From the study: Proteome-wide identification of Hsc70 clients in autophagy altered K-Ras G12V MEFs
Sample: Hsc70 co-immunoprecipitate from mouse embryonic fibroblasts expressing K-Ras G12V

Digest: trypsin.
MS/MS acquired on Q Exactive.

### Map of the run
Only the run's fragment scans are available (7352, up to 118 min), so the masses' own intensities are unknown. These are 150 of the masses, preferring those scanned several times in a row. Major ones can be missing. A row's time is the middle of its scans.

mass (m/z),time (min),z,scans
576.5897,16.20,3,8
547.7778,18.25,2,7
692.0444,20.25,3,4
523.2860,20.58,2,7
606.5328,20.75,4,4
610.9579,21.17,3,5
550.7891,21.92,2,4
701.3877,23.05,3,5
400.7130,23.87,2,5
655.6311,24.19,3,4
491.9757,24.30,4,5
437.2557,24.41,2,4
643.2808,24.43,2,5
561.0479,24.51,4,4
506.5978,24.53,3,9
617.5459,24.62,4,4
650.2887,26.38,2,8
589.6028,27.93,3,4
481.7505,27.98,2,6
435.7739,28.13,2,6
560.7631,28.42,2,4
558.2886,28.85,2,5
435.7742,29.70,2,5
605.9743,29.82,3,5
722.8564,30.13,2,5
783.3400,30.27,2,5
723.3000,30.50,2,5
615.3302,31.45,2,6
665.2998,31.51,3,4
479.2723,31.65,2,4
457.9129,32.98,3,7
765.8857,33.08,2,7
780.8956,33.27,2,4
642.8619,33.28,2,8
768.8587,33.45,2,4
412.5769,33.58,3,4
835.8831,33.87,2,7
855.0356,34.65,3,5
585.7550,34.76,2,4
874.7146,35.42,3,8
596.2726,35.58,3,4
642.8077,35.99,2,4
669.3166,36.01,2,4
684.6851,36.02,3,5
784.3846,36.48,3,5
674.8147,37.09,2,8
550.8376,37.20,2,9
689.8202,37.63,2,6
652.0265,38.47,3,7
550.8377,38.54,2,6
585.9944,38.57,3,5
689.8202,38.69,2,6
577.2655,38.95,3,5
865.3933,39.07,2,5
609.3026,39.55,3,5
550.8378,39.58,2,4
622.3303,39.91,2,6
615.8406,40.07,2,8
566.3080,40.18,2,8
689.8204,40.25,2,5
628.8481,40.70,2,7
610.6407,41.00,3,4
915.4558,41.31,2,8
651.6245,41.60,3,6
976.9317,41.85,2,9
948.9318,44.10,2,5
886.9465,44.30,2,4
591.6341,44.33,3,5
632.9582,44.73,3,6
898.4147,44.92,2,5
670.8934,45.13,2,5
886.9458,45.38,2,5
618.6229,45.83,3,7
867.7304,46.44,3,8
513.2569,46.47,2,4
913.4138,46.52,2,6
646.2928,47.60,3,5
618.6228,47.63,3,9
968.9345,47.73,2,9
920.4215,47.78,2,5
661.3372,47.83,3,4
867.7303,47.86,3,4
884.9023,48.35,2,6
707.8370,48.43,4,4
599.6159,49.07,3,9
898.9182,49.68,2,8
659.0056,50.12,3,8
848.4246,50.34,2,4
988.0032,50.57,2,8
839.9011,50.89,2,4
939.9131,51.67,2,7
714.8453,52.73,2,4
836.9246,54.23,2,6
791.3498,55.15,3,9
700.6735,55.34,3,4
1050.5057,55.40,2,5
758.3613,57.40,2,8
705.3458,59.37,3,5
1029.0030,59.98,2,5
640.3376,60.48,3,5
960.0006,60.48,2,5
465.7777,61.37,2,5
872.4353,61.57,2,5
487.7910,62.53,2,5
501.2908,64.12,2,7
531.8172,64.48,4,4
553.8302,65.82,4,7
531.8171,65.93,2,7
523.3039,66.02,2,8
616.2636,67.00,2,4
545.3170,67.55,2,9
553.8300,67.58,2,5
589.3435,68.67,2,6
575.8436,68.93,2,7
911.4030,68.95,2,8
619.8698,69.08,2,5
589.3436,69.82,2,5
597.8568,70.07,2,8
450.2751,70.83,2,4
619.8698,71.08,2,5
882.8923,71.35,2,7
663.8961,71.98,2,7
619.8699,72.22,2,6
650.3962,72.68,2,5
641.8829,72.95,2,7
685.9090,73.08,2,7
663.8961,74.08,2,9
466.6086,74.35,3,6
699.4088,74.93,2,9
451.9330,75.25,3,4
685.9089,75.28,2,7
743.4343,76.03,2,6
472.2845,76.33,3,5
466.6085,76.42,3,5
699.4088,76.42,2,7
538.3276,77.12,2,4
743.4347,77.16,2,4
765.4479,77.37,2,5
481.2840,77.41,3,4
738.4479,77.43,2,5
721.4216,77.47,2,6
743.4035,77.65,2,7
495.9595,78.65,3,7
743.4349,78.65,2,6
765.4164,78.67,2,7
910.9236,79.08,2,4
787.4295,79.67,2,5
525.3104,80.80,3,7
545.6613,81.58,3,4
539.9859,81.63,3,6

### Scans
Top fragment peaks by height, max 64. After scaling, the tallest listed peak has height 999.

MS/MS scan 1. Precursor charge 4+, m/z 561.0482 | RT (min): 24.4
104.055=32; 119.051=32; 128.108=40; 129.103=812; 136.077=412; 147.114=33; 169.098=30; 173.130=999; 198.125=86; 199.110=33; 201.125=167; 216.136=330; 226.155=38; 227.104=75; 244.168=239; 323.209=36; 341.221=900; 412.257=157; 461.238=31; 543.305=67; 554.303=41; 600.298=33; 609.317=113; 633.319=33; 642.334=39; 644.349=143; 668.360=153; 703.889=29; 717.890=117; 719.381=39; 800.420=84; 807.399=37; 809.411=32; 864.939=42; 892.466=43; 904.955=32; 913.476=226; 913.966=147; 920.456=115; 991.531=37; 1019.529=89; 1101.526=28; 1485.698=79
Interpretation: SISKPEGTPRGPQVYTMAPPK
Posterior probability: 0.99
Matched peaks:
147.114	y1
244.168	y2
341.221	y3
412.257	y4
543.305	y5
644.349	y6
864.939	y16^2+
913.476	y17^2+
609.317	y17^3+
201.125	b2
800.420	b8
668.360	b13^2+
717.890	b14^2+
129.103	y1-18
226.155	y2-18
323.209	y3-18
904.955	y17-17^2+
173.130	a2
169.098	int(AP)
198.125	int(SK-18)
199.110	int(TP)
216.136	int(SK)
227.104	int(PE)
104.055	immonium M
136.077	immonium Y

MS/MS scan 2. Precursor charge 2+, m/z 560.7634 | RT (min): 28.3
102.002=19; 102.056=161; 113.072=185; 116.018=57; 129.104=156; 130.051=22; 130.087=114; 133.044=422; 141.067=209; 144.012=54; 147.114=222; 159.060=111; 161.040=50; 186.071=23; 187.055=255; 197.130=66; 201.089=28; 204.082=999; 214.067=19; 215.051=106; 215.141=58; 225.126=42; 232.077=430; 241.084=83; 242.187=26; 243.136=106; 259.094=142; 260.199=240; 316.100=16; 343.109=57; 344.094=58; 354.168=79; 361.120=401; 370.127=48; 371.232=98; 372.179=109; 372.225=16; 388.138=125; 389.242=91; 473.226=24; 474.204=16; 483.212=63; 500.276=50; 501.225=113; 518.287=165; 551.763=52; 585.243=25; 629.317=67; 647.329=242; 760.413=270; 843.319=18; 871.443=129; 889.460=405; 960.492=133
Interpretation: C[Carbamidomethyl]AELEEELK
Posterior probability: 0.99
Source protein: Tropomyosin alpha-1 chain (Tpm1, P58771)
Matched peaks:
147.114	y1
260.199	y2
389.242	y3
518.287	y4
647.329	y5
760.413	y6
889.460	y7
960.492	y8
232.077	b2
361.120	b3
474.204	b4
129.104	y1-18
130.087	y1-17
242.187	y2-18
371.232	y3-18
500.276	y4-18
629.317	y5-18
871.443	y7-18
214.067	b2-18
343.109	b3-18
585.243	b5-18
843.319	b7-18
133.044	a1
204.082	a2
551.763	precursor-18^2+
201.089	int(AE)
215.141	int(EL-28)
225.126	int(EL-18)
241.084	int(EE-18)
243.136	int(EL)
259.094	int(EE)
354.168	int(ELE-18)
370.127	int(EEE-18)
372.179	int(ELE)
388.138	int(EEE)
501.225	int(ELEE)
102.056	immonium E

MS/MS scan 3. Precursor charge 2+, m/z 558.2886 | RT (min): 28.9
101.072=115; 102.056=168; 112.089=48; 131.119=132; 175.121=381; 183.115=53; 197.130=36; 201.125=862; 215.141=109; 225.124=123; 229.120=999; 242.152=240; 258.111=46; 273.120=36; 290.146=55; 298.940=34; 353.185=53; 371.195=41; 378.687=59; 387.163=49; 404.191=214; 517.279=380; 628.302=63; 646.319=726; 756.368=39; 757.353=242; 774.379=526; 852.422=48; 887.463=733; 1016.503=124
Interpretation: VELQELNDR
Posterior probability: 0.99
Source protein: Vimentin (Vim, P20152) (or a close relative)
Matched peaks:
175.121	y1
290.146	y2
404.191	y3
517.279	y4
646.319	y5
774.379	y6
887.463	y7
1016.503	y8
229.120	b2
273.120	y2-17
387.163	y3-17
628.302	y5-18
756.368	y6-18
757.353	y6-17
378.687	y6-18^2+
201.125	a2
242.152	int(LQ)
258.111	int(QE)
353.185	int(ELQ-18)
371.195	int(ELQ)
101.072	immonium Q
102.056	immonium E
112.089	immonium R-17

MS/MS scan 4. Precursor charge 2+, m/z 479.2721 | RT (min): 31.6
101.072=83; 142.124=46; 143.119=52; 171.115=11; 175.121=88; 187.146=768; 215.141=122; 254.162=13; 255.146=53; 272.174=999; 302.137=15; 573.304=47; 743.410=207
Interpretation: TIGISVDPR
Posterior probability: 0.99
Source protein: Large ribosomal subunit protein eL13 (Rpl13, P47963)
Matched peaks:
175.121	y1
272.174	y2
573.304	y5
743.410	y7
215.141	b2
254.162	y2-18
255.146	y2-17
187.146	a2
143.119	int(IG-28)
171.115	int(IG)
302.137	int(SVD)

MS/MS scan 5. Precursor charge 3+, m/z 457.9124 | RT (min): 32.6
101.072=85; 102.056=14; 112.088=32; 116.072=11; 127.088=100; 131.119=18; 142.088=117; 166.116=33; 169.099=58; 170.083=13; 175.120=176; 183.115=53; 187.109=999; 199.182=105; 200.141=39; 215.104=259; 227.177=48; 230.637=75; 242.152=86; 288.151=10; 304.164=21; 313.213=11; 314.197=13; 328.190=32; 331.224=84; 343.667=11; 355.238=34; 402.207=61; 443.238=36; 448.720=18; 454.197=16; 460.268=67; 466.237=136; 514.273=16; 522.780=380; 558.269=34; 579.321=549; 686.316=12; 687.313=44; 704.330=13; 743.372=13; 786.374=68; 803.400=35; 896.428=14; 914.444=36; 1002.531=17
Interpretation: DVLLQVEDERR
Posterior probability: 0.99
Source protein: Myosin-9 (Myh9, Q8VDD5)
Matched peaks:
175.120	y1
331.224	y2
166.116	y2^2+
460.268	y3
230.637	y3^2+
288.151	y4^2+
803.400	y6
402.207	y6^2+
466.237	y7^2+
522.780	y8^2+
579.321	y9^2+
215.104	b2
328.190	b3
313.213	y2-18
314.197	y2-17
443.238	y3-17
558.269	y4-17
687.313	y5-17
343.667	y5-18^2+
786.374	y6-17
914.444	y7-17
187.109	a2
199.182	int(LL-28)
227.177	int(LL)
242.152	int(LQ)
355.238	int(LLQ)
101.072	immonium Q
102.056	immonium E
112.088	immonium R-17

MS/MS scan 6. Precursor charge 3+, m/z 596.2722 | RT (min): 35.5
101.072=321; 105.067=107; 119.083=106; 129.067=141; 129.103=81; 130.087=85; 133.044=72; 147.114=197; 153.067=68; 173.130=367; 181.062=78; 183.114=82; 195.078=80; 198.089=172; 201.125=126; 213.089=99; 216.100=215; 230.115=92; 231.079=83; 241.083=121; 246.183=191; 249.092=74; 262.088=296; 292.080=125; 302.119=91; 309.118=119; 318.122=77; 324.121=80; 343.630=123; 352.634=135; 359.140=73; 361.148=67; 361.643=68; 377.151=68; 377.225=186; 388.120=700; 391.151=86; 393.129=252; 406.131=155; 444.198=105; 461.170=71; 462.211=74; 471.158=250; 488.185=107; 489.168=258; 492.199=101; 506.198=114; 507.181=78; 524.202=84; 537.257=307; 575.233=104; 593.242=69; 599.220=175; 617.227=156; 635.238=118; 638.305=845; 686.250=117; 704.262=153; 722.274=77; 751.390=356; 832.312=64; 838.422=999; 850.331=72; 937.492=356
Interpretation: EEM[Oxidation]TQSQVSITC[Carbamidomethyl]MVK
Posterior probability: 0.99
Matched peaks:
147.114	y1
246.183	y2
377.225	y3
537.257	y4
638.305	y5
751.390	y6
838.422	y7
937.492	y8
406.131	b3
507.181	b4
635.238	b5
722.274	b6
850.331	b7
129.103	y1-18
130.087	y1-17
241.083	b2-18
388.120	b3-18
489.168	b4-18
617.227	b5-18
704.262	b6-18
173.130	int(SI-28)
183.114	int(SI-18)
198.089	int(QS-18)
201.125	int(SI)
216.100	int(QS)
230.115	int(TQ)
231.079	int(M[Oxidation]T-18)
249.092	int(M[Oxidation]T)
262.088	int(TC[Carbamidomethyl])
292.080	int(C[Carbamidomethyl]M)
359.140	int(M[Oxidation]TQ-18)
377.151	int(M[Oxidation]TQ)
391.151	int(C[Carbamidomethyl]MV)
393.129	int(TC[Carbamidomethyl]M)
492.199	int(TC[Carbamidomethyl]MV)
506.198	int(EM[Oxidation]TQ)
101.072	immonium Q
133.044	immonium C(cam)

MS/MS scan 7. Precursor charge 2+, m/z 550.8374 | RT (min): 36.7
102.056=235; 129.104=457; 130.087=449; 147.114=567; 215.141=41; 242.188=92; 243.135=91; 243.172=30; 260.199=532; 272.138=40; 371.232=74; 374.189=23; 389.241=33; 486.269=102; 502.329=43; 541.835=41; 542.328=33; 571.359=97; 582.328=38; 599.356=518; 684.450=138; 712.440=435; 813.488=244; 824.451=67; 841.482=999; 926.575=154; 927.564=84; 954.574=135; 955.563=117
Interpretation: SRLELLELK
Posterior probability: 0.99
Source protein: SH3 domain-containing protein 21 (Sh3d21, Q7TSG5)
Matched peaks:
147.114	y1
260.199	y2
389.241	y3
502.329	y4
486.269	b4
599.356	b5
712.440	b6
841.482	b7
954.574	b8
129.104	y1-18
130.087	y1-17
242.188	y2-18
243.172	y2-17
371.232	y3-18
582.328	b5-17
824.451	b7-17
571.359	a5
684.450	a6
813.488	a7
926.575	a8
541.835	precursor-18^2+
542.328	precursor-17^2+
215.141	int(LE-28)
243.135	int(LE)
102.056	immonium E

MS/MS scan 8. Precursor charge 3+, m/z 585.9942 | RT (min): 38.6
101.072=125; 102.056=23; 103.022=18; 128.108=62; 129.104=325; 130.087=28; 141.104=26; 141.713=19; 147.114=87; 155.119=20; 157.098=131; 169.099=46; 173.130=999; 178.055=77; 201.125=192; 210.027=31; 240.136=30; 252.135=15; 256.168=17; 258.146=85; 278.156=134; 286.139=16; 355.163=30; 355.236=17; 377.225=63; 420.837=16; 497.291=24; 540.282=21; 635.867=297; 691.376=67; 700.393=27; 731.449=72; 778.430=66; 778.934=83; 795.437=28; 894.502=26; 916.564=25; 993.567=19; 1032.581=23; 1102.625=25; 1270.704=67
Interpretation: TVGVEPAADGKGVVVVMK
Posterior probability: 0.99
Source protein: Large ribosomal subunit protein eL28 (Rpl28, P41105)
Matched peaks:
147.114	y1
278.156	y2
377.225	y3
731.449	y7
916.564	y9
1102.625	y11
1270.704	y13
635.867	y13^2+
700.393	y14^2+
778.430	y16^2+
201.125	b2
258.146	b3
129.104	y1-18
130.087	y1-17
691.376	y14-18^2+
240.136	b3-18
173.130	a2
141.104	int(PA-28)
157.098	int(VG)
169.099	int(PA)
256.168	int(VGV)
286.139	int(GVE)
355.163	int(PAAD)
355.236	int(GVVV)
540.282	int(PAADGK)
102.056	immonium E
778.934	y16^2+ isotope

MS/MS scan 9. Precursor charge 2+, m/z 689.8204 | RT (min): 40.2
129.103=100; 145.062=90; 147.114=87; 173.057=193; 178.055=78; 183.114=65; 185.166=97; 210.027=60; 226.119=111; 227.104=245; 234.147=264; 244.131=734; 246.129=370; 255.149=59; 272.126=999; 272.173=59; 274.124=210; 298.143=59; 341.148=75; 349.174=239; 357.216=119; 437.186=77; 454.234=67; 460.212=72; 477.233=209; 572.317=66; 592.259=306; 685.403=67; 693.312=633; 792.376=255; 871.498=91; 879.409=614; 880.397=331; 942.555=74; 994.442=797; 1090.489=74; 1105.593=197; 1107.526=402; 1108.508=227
Interpretation: DGVLDSVTDQDSK
Posterior probability: 0.99
Matched peaks:
147.114	y1
234.147	y2
349.174	y3
477.233	y4
592.259	y5
693.312	y6
792.376	y7
879.409	y8
994.442	y9
1107.526	y10
173.057	b2
272.126	b3
129.103	y1-18
460.212	y4-17
1090.489	y10-17
145.062	a2
244.131	a3

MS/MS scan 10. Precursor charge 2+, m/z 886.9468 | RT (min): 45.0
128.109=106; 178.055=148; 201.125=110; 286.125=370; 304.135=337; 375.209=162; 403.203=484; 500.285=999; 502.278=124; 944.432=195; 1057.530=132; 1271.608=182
Interpretation: VTCVVVDISQNDPEVR
Posterior probability: 0.90
Matched peaks:
500.285	y4
944.432	y8
1057.530	y9
1271.608	y11
201.125	b2
304.135	b3
403.203	b4
502.278	b5
286.125	b3-18
375.209	a4

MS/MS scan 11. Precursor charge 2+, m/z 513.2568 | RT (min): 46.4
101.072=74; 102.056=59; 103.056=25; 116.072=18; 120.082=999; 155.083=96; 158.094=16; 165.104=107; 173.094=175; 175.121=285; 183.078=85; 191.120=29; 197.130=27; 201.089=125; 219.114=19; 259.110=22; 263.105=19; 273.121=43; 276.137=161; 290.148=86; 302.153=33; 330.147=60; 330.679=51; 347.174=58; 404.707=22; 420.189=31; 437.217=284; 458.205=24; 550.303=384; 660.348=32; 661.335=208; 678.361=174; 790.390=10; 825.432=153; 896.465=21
Interpretation: EAFQLFDR
Posterior probability: 0.99
Source protein: Myosin light polypeptide 6 (Myl6, Q60605)
Matched peaks:
175.121	y1
290.148	y2
437.217	y3
550.303	y4
678.361	y5
825.432	y6
896.465	y7
201.089	b2
158.094	y1-17
273.121	y2-17
420.189	y3-17
660.348	y5-18
661.335	y5-17
330.679	y5-18^2+
404.707	y6-17^2+
183.078	b2-18
330.147	b3-18
458.205	b4-18
102.056	a1
173.094	a2
191.120	int(AF-28)
219.114	int(AF)
263.105	int(FD)
276.137	int(FQ)
347.174	int(AFQ)
101.072	immonium Q
120.082	immonium F

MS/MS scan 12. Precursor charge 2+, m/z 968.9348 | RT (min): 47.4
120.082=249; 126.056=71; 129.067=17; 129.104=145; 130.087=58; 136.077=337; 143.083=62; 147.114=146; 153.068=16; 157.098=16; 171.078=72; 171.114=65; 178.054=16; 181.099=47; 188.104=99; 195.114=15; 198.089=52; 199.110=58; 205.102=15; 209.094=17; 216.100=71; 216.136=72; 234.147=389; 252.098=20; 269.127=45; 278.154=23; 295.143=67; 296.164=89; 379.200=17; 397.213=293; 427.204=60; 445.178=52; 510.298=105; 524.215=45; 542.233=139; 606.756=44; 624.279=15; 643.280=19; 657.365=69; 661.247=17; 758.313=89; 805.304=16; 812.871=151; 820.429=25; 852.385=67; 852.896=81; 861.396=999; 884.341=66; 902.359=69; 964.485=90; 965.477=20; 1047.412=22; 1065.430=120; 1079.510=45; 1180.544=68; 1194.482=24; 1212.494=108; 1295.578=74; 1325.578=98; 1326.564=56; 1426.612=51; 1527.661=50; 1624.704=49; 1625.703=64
Interpretation: NTPPTMDTDGSYFLYSK
Posterior probability: 0.99
Matched peaks:
147.114	y1
234.147	y2
397.213	y3
510.298	y4
657.365	y5
820.429	y6
964.485	y8
1079.510	y9
1180.544	y10
1295.578	y11
1426.612	y12
1527.661	y13
1624.704	y14
812.871	y14^2+
861.396	y15^2+
216.100	b2
129.104	y1-18
130.087	y1-17
216.136	y2-18
379.200	y3-18
852.385	y15-18^2+
852.896	y15-17^2+
198.089	b2-18
295.143	b3-18
624.279	b6-18
188.104	a2
171.114	int(TP-28)
181.099	int(TP-18)
195.114	int(PP)
199.110	int(TP)
278.154	int(TPP-18)
296.164	int(TPP)
427.204	int(PPTM)
445.178	int(PTMD)
542.233	int(PPTMD)
643.280	int(PPTMDT)
120.082	immonium F
136.077	immonium Y
1625.703	y14 isotope

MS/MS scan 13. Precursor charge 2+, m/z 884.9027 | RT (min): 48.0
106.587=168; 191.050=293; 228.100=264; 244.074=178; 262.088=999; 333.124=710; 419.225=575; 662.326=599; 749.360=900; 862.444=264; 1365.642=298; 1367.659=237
Interpretation: SCAAAGTECLISGWGNTK
Posterior probability: 0.90
Source protein: Trypsin (P00761, Sus scrofa), a common contaminant
Matched peaks:
419.225	y4
662.326	y6
749.360	y7
862.444	y8
1365.642	y13
191.050	b2
262.088	b3
333.124	b4
244.074	b3-18

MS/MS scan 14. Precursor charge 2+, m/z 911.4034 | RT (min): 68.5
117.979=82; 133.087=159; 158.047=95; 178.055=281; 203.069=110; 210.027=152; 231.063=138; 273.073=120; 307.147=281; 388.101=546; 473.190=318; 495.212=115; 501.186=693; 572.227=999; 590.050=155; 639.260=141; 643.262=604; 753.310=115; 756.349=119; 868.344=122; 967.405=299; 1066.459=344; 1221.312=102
Interpretation: [Acetyl]-DDDIAALVVDNGSGMC[Carbamidomethyl]K
Posterior probability: 0.99
Source protein: Actin, cytoplasmic 1 (Actb, P60710)
Matched peaks:
307.147	y2
495.212	y4
639.260	y6
753.310	y7
868.344	y8
967.405	y9
1066.459	y10
158.047	b1
273.073	b2
388.101	b3
501.186	b4
572.227	b5
643.262	b6
756.349	b7
473.190	a4
203.069	int(DD-28)
231.063	int(DD)

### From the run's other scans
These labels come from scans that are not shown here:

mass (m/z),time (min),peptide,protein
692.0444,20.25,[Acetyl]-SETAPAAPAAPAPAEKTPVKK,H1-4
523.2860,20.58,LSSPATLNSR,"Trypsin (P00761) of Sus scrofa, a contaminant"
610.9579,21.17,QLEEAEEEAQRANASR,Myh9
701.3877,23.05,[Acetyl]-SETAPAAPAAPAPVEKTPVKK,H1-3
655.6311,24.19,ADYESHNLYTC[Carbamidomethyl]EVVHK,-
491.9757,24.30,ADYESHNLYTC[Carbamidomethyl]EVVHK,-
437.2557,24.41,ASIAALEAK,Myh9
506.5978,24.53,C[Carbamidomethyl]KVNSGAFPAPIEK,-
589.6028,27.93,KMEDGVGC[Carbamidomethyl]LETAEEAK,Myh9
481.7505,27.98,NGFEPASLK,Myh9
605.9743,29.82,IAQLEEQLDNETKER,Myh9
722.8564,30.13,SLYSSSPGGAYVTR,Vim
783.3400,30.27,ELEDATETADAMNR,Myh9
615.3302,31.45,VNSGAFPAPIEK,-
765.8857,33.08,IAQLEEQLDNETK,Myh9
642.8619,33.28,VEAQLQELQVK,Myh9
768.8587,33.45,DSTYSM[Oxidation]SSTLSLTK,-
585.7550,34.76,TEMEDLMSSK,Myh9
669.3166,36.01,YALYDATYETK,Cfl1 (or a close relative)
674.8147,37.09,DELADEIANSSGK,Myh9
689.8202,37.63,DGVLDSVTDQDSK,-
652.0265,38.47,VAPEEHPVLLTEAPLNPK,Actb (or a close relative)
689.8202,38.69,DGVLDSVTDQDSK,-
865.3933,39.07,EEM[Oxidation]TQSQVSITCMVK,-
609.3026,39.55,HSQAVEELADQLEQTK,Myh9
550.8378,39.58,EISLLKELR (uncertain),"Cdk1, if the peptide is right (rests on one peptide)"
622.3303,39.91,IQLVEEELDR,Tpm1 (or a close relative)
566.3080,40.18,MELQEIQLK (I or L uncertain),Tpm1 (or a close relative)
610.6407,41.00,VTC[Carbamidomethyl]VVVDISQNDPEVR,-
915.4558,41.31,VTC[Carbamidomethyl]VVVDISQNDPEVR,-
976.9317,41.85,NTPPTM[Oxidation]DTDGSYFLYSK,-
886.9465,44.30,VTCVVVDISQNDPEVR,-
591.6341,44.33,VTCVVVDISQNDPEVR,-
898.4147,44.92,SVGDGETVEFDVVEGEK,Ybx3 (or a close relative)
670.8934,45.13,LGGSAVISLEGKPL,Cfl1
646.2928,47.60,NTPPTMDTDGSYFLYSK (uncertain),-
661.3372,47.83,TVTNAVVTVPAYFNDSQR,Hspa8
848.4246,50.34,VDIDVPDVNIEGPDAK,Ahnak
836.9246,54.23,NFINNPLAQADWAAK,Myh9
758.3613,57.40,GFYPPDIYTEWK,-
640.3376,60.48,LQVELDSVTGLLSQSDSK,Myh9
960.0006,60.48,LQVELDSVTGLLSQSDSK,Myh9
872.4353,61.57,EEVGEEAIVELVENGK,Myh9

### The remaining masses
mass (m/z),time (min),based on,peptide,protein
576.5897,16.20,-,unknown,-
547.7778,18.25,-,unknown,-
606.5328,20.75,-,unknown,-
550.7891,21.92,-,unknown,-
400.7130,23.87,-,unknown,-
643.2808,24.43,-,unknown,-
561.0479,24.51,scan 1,SISKPEGTPRGPQVYTMAPPK,-
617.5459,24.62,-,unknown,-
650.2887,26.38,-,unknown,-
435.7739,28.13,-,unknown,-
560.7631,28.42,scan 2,C[Carbamidomethyl]AELEEELK,Tpm1
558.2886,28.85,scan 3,VELQELNDR,Vim (or a close relative)
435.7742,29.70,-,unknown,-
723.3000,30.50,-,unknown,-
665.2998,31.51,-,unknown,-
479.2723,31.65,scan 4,TIGISVDPR,Rpl13
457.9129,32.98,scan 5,DVLLQVEDERR,Myh9
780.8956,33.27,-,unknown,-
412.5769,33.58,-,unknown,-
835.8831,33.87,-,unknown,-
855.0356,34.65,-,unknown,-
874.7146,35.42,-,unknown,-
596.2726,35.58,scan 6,EEM[Oxidation]TQSQVSITC[Carbamidomethyl]MVK,-
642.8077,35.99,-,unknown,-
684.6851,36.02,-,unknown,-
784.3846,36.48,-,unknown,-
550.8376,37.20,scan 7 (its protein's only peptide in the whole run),SRLELLELK,Sh3d21 (rests on one peptide)
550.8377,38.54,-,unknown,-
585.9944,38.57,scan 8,TVGVEPAADGKGVVVVMK,Rpl28
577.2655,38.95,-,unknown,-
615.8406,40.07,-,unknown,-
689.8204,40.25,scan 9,DGVLDSVTDQDSK,-
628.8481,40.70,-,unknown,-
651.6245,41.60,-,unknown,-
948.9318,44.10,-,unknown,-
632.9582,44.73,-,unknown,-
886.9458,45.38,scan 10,VTCVVVDISQNDPEVR,-
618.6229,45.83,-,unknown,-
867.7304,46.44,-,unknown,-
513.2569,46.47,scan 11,EAFQLFDR,Myl6
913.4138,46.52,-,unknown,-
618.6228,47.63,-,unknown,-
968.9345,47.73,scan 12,NTPPTMDTDGSYFLYSK,-
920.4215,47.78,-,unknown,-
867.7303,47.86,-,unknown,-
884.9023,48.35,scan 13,SCAAAGTECLISGWGNTK,"Trypsin (P00761) of Sus scrofa, a contaminant"
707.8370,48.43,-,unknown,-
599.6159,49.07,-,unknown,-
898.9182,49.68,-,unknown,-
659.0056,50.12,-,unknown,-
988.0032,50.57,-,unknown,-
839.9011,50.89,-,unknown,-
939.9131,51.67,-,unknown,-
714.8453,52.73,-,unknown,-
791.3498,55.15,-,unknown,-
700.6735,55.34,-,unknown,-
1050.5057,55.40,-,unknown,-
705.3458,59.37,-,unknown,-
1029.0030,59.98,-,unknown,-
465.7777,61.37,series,"likely an ethoxylated polymer, one of a series 44.026 Da apart in neutral mass",-
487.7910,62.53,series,"likely an ethoxylated polymer, one of a series 44.026 Da apart in neutral mass",-
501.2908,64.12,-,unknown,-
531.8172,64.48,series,"likely an ethoxylated polymer, one of a series 44.026 Da apart in neutral mass",-
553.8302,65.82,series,"likely an ethoxylated polymer, one of a series 44.026 Da apart in neutral mass",-
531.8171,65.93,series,"likely an ethoxylated polymer, one of a series 44.026 Da apart in neutral mass",-
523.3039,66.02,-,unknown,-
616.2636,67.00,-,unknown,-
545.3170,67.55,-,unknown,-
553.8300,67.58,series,"likely an ethoxylated polymer, one of a series 44.026 Da apart in neutral mass",-
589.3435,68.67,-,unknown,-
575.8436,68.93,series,"likely an ethoxylated polymer, one of a series 44.026 Da apart in neutral mass",-
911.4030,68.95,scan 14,[Acetyl]-DDDIAALVVDNGSGMC[Carbamidomethyl]K,Actb
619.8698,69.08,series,"likely an ethoxylated polymer, one of a series 44.026 Da apart in neutral mass",-
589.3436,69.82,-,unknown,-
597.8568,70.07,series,"likely an ethoxylated polymer, one of a series 44.026 Da apart in neutral mass",-
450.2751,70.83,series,"likely an ethoxylated polymer, one of a series 44.026 Da apart in neutral mass",-
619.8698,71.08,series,"likely an ethoxylated polymer, one of a series 44.026 Da apart in neutral mass",-
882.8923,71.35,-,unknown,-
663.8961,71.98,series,"likely an ethoxylated polymer, one of a series 44.026 Da apart in neutral mass",-
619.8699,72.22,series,"likely an ethoxylated polymer, one of a series 44.026 Da apart in neutral mass",-
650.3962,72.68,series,"likely an ethoxylated polymer, one of a series 44.026 Da apart in neutral mass",-
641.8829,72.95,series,"likely an ethoxylated polymer, one of a series 44.026 Da apart in neutral mass",-
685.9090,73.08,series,"likely an ethoxylated polymer, one of a series 44.026 Da apart in neutral mass",-
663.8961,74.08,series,"likely an ethoxylated polymer, one of a series 44.026 Da apart in neutral mass",-
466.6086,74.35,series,"likely an ethoxylated polymer, one of a series 44.026 Da apart in neutral mass",-
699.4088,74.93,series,"likely an ethoxylated polymer, one of a series 44.026 Da apart in neutral mass",-
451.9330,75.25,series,"likely an ethoxylated polymer, one of a series 44.026 Da apart in neutral mass",-
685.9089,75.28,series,"likely an ethoxylated polymer, one of a series 44.026 Da apart in neutral mass",-
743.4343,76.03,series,"likely an ethoxylated polymer, one of a series 44.026 Da apart in neutral mass",-
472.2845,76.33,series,"likely an ethoxylated polymer, one of a series 44.026 Da apart in neutral mass",-
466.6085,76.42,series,"likely an ethoxylated polymer, one of a series 44.026 Da apart in neutral mass",-
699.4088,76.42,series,"likely an ethoxylated polymer, one of a series 44.026 Da apart in neutral mass",-
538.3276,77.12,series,"likely an ethoxylated polymer, one of a series 44.026 Da apart in neutral mass",-
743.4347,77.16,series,"likely an ethoxylated polymer, one of a series 44.026 Da apart in neutral mass",-
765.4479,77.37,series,"likely an ethoxylated polymer, one of a series 44.026 Da apart in neutral mass",-
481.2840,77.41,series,"likely an ethoxylated polymer, one of a series 44.026 Da apart in neutral mass",-
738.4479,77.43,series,"likely an ethoxylated polymer, one of a series 44.026 Da apart in neutral mass",-
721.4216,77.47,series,"likely an ethoxylated polymer, one of a series 44.026 Da apart in neutral mass",-
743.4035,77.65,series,"likely an ethoxylated polymer, one of a series 44.026 Da apart in neutral mass",-
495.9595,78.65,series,"likely an ethoxylated polymer, one of a series 44.026 Da apart in neutral mass",-
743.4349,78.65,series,"likely an ethoxylated polymer, one of a series 44.026 Da apart in neutral mass",-
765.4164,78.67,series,"likely an ethoxylated polymer, one of a series 44.026 Da apart in neutral mass",-
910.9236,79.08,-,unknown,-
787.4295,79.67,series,"likely an ethoxylated polymer, one of a series 44.026 Da apart in neutral mass",-
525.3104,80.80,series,"likely an ethoxylated polymer, one of a series 44.026 Da apart in neutral mass",-
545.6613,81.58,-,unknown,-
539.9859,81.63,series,"likely an ethoxylated polymer, one of a series 44.026 Da apart in neutral mass",-

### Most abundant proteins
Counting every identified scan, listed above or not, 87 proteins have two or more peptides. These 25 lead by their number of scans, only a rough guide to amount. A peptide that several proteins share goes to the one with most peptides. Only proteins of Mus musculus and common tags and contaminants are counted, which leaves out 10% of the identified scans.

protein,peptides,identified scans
"Myosin-9 (Myh9, Q8VDD5)",101,217
"Actin, cytoplasmic 1 (Actb, P60710)",19,60
"Tropomyosin alpha-1 chain (Tpm1, P58771)",13,37
"Vimentin (Vim, P20152)",22,36
"Plectin (Plec, Q9QXS1)",31,33
"Myosin-10 (Myh10, Q61879)",21,31
"THO complex subunit 4 (Alyref, O08583)",6,27
"Heat shock cognate 71 kDa protein (Hspa8, P63017)",18,26
"Albumin (ALB, P02769, Bos taurus), a common contaminant",17,24
"Trypsin (P00761, Sus scrofa), a common contaminant",4,24
"AHNAK nucleoprotein (Ahnak, E9Q616)",19,22
"Histone H1.2 (H1-2, P15864)",10,18
"Myosin light polypeptide 6 (Myl6, Q60605)",6,13
"MAb 31C6 heavy chain (HC, A0A0B6VMB2)",6,11
"Myosin phosphatase Rho-interacting protein (Mprip, P97434)",10,10
"Isoform 2 of Tropomyosin alpha-3 chain (Tpm3, P21107-2) (or a close relative)",8,10
"Y-box-binding protein 3 (Ybx3, Q9JKB3)",6,10
"Cofilin-1 (Cfl1, P18760)",5,9
"Immunoglobulin kappa constant (Igkc, P01837)",5,9
"Large ribosomal subunit protein P2 (Rplp2, P99027)",5,9
"Histone H1.5 (H1-5, P43276)",5,9
"Polyadenylate-binding protein 1 (Pabpc1, P29341)",6,7
"Protein disulfide-isomerase A3 (Pdia3, P27773)",6,7
"Heterogeneous nuclear ribonucleoprotein A/B (Hnrnpab, Q99020)",5,7
"Galectin-1 (Lgals1, P16045)",4,7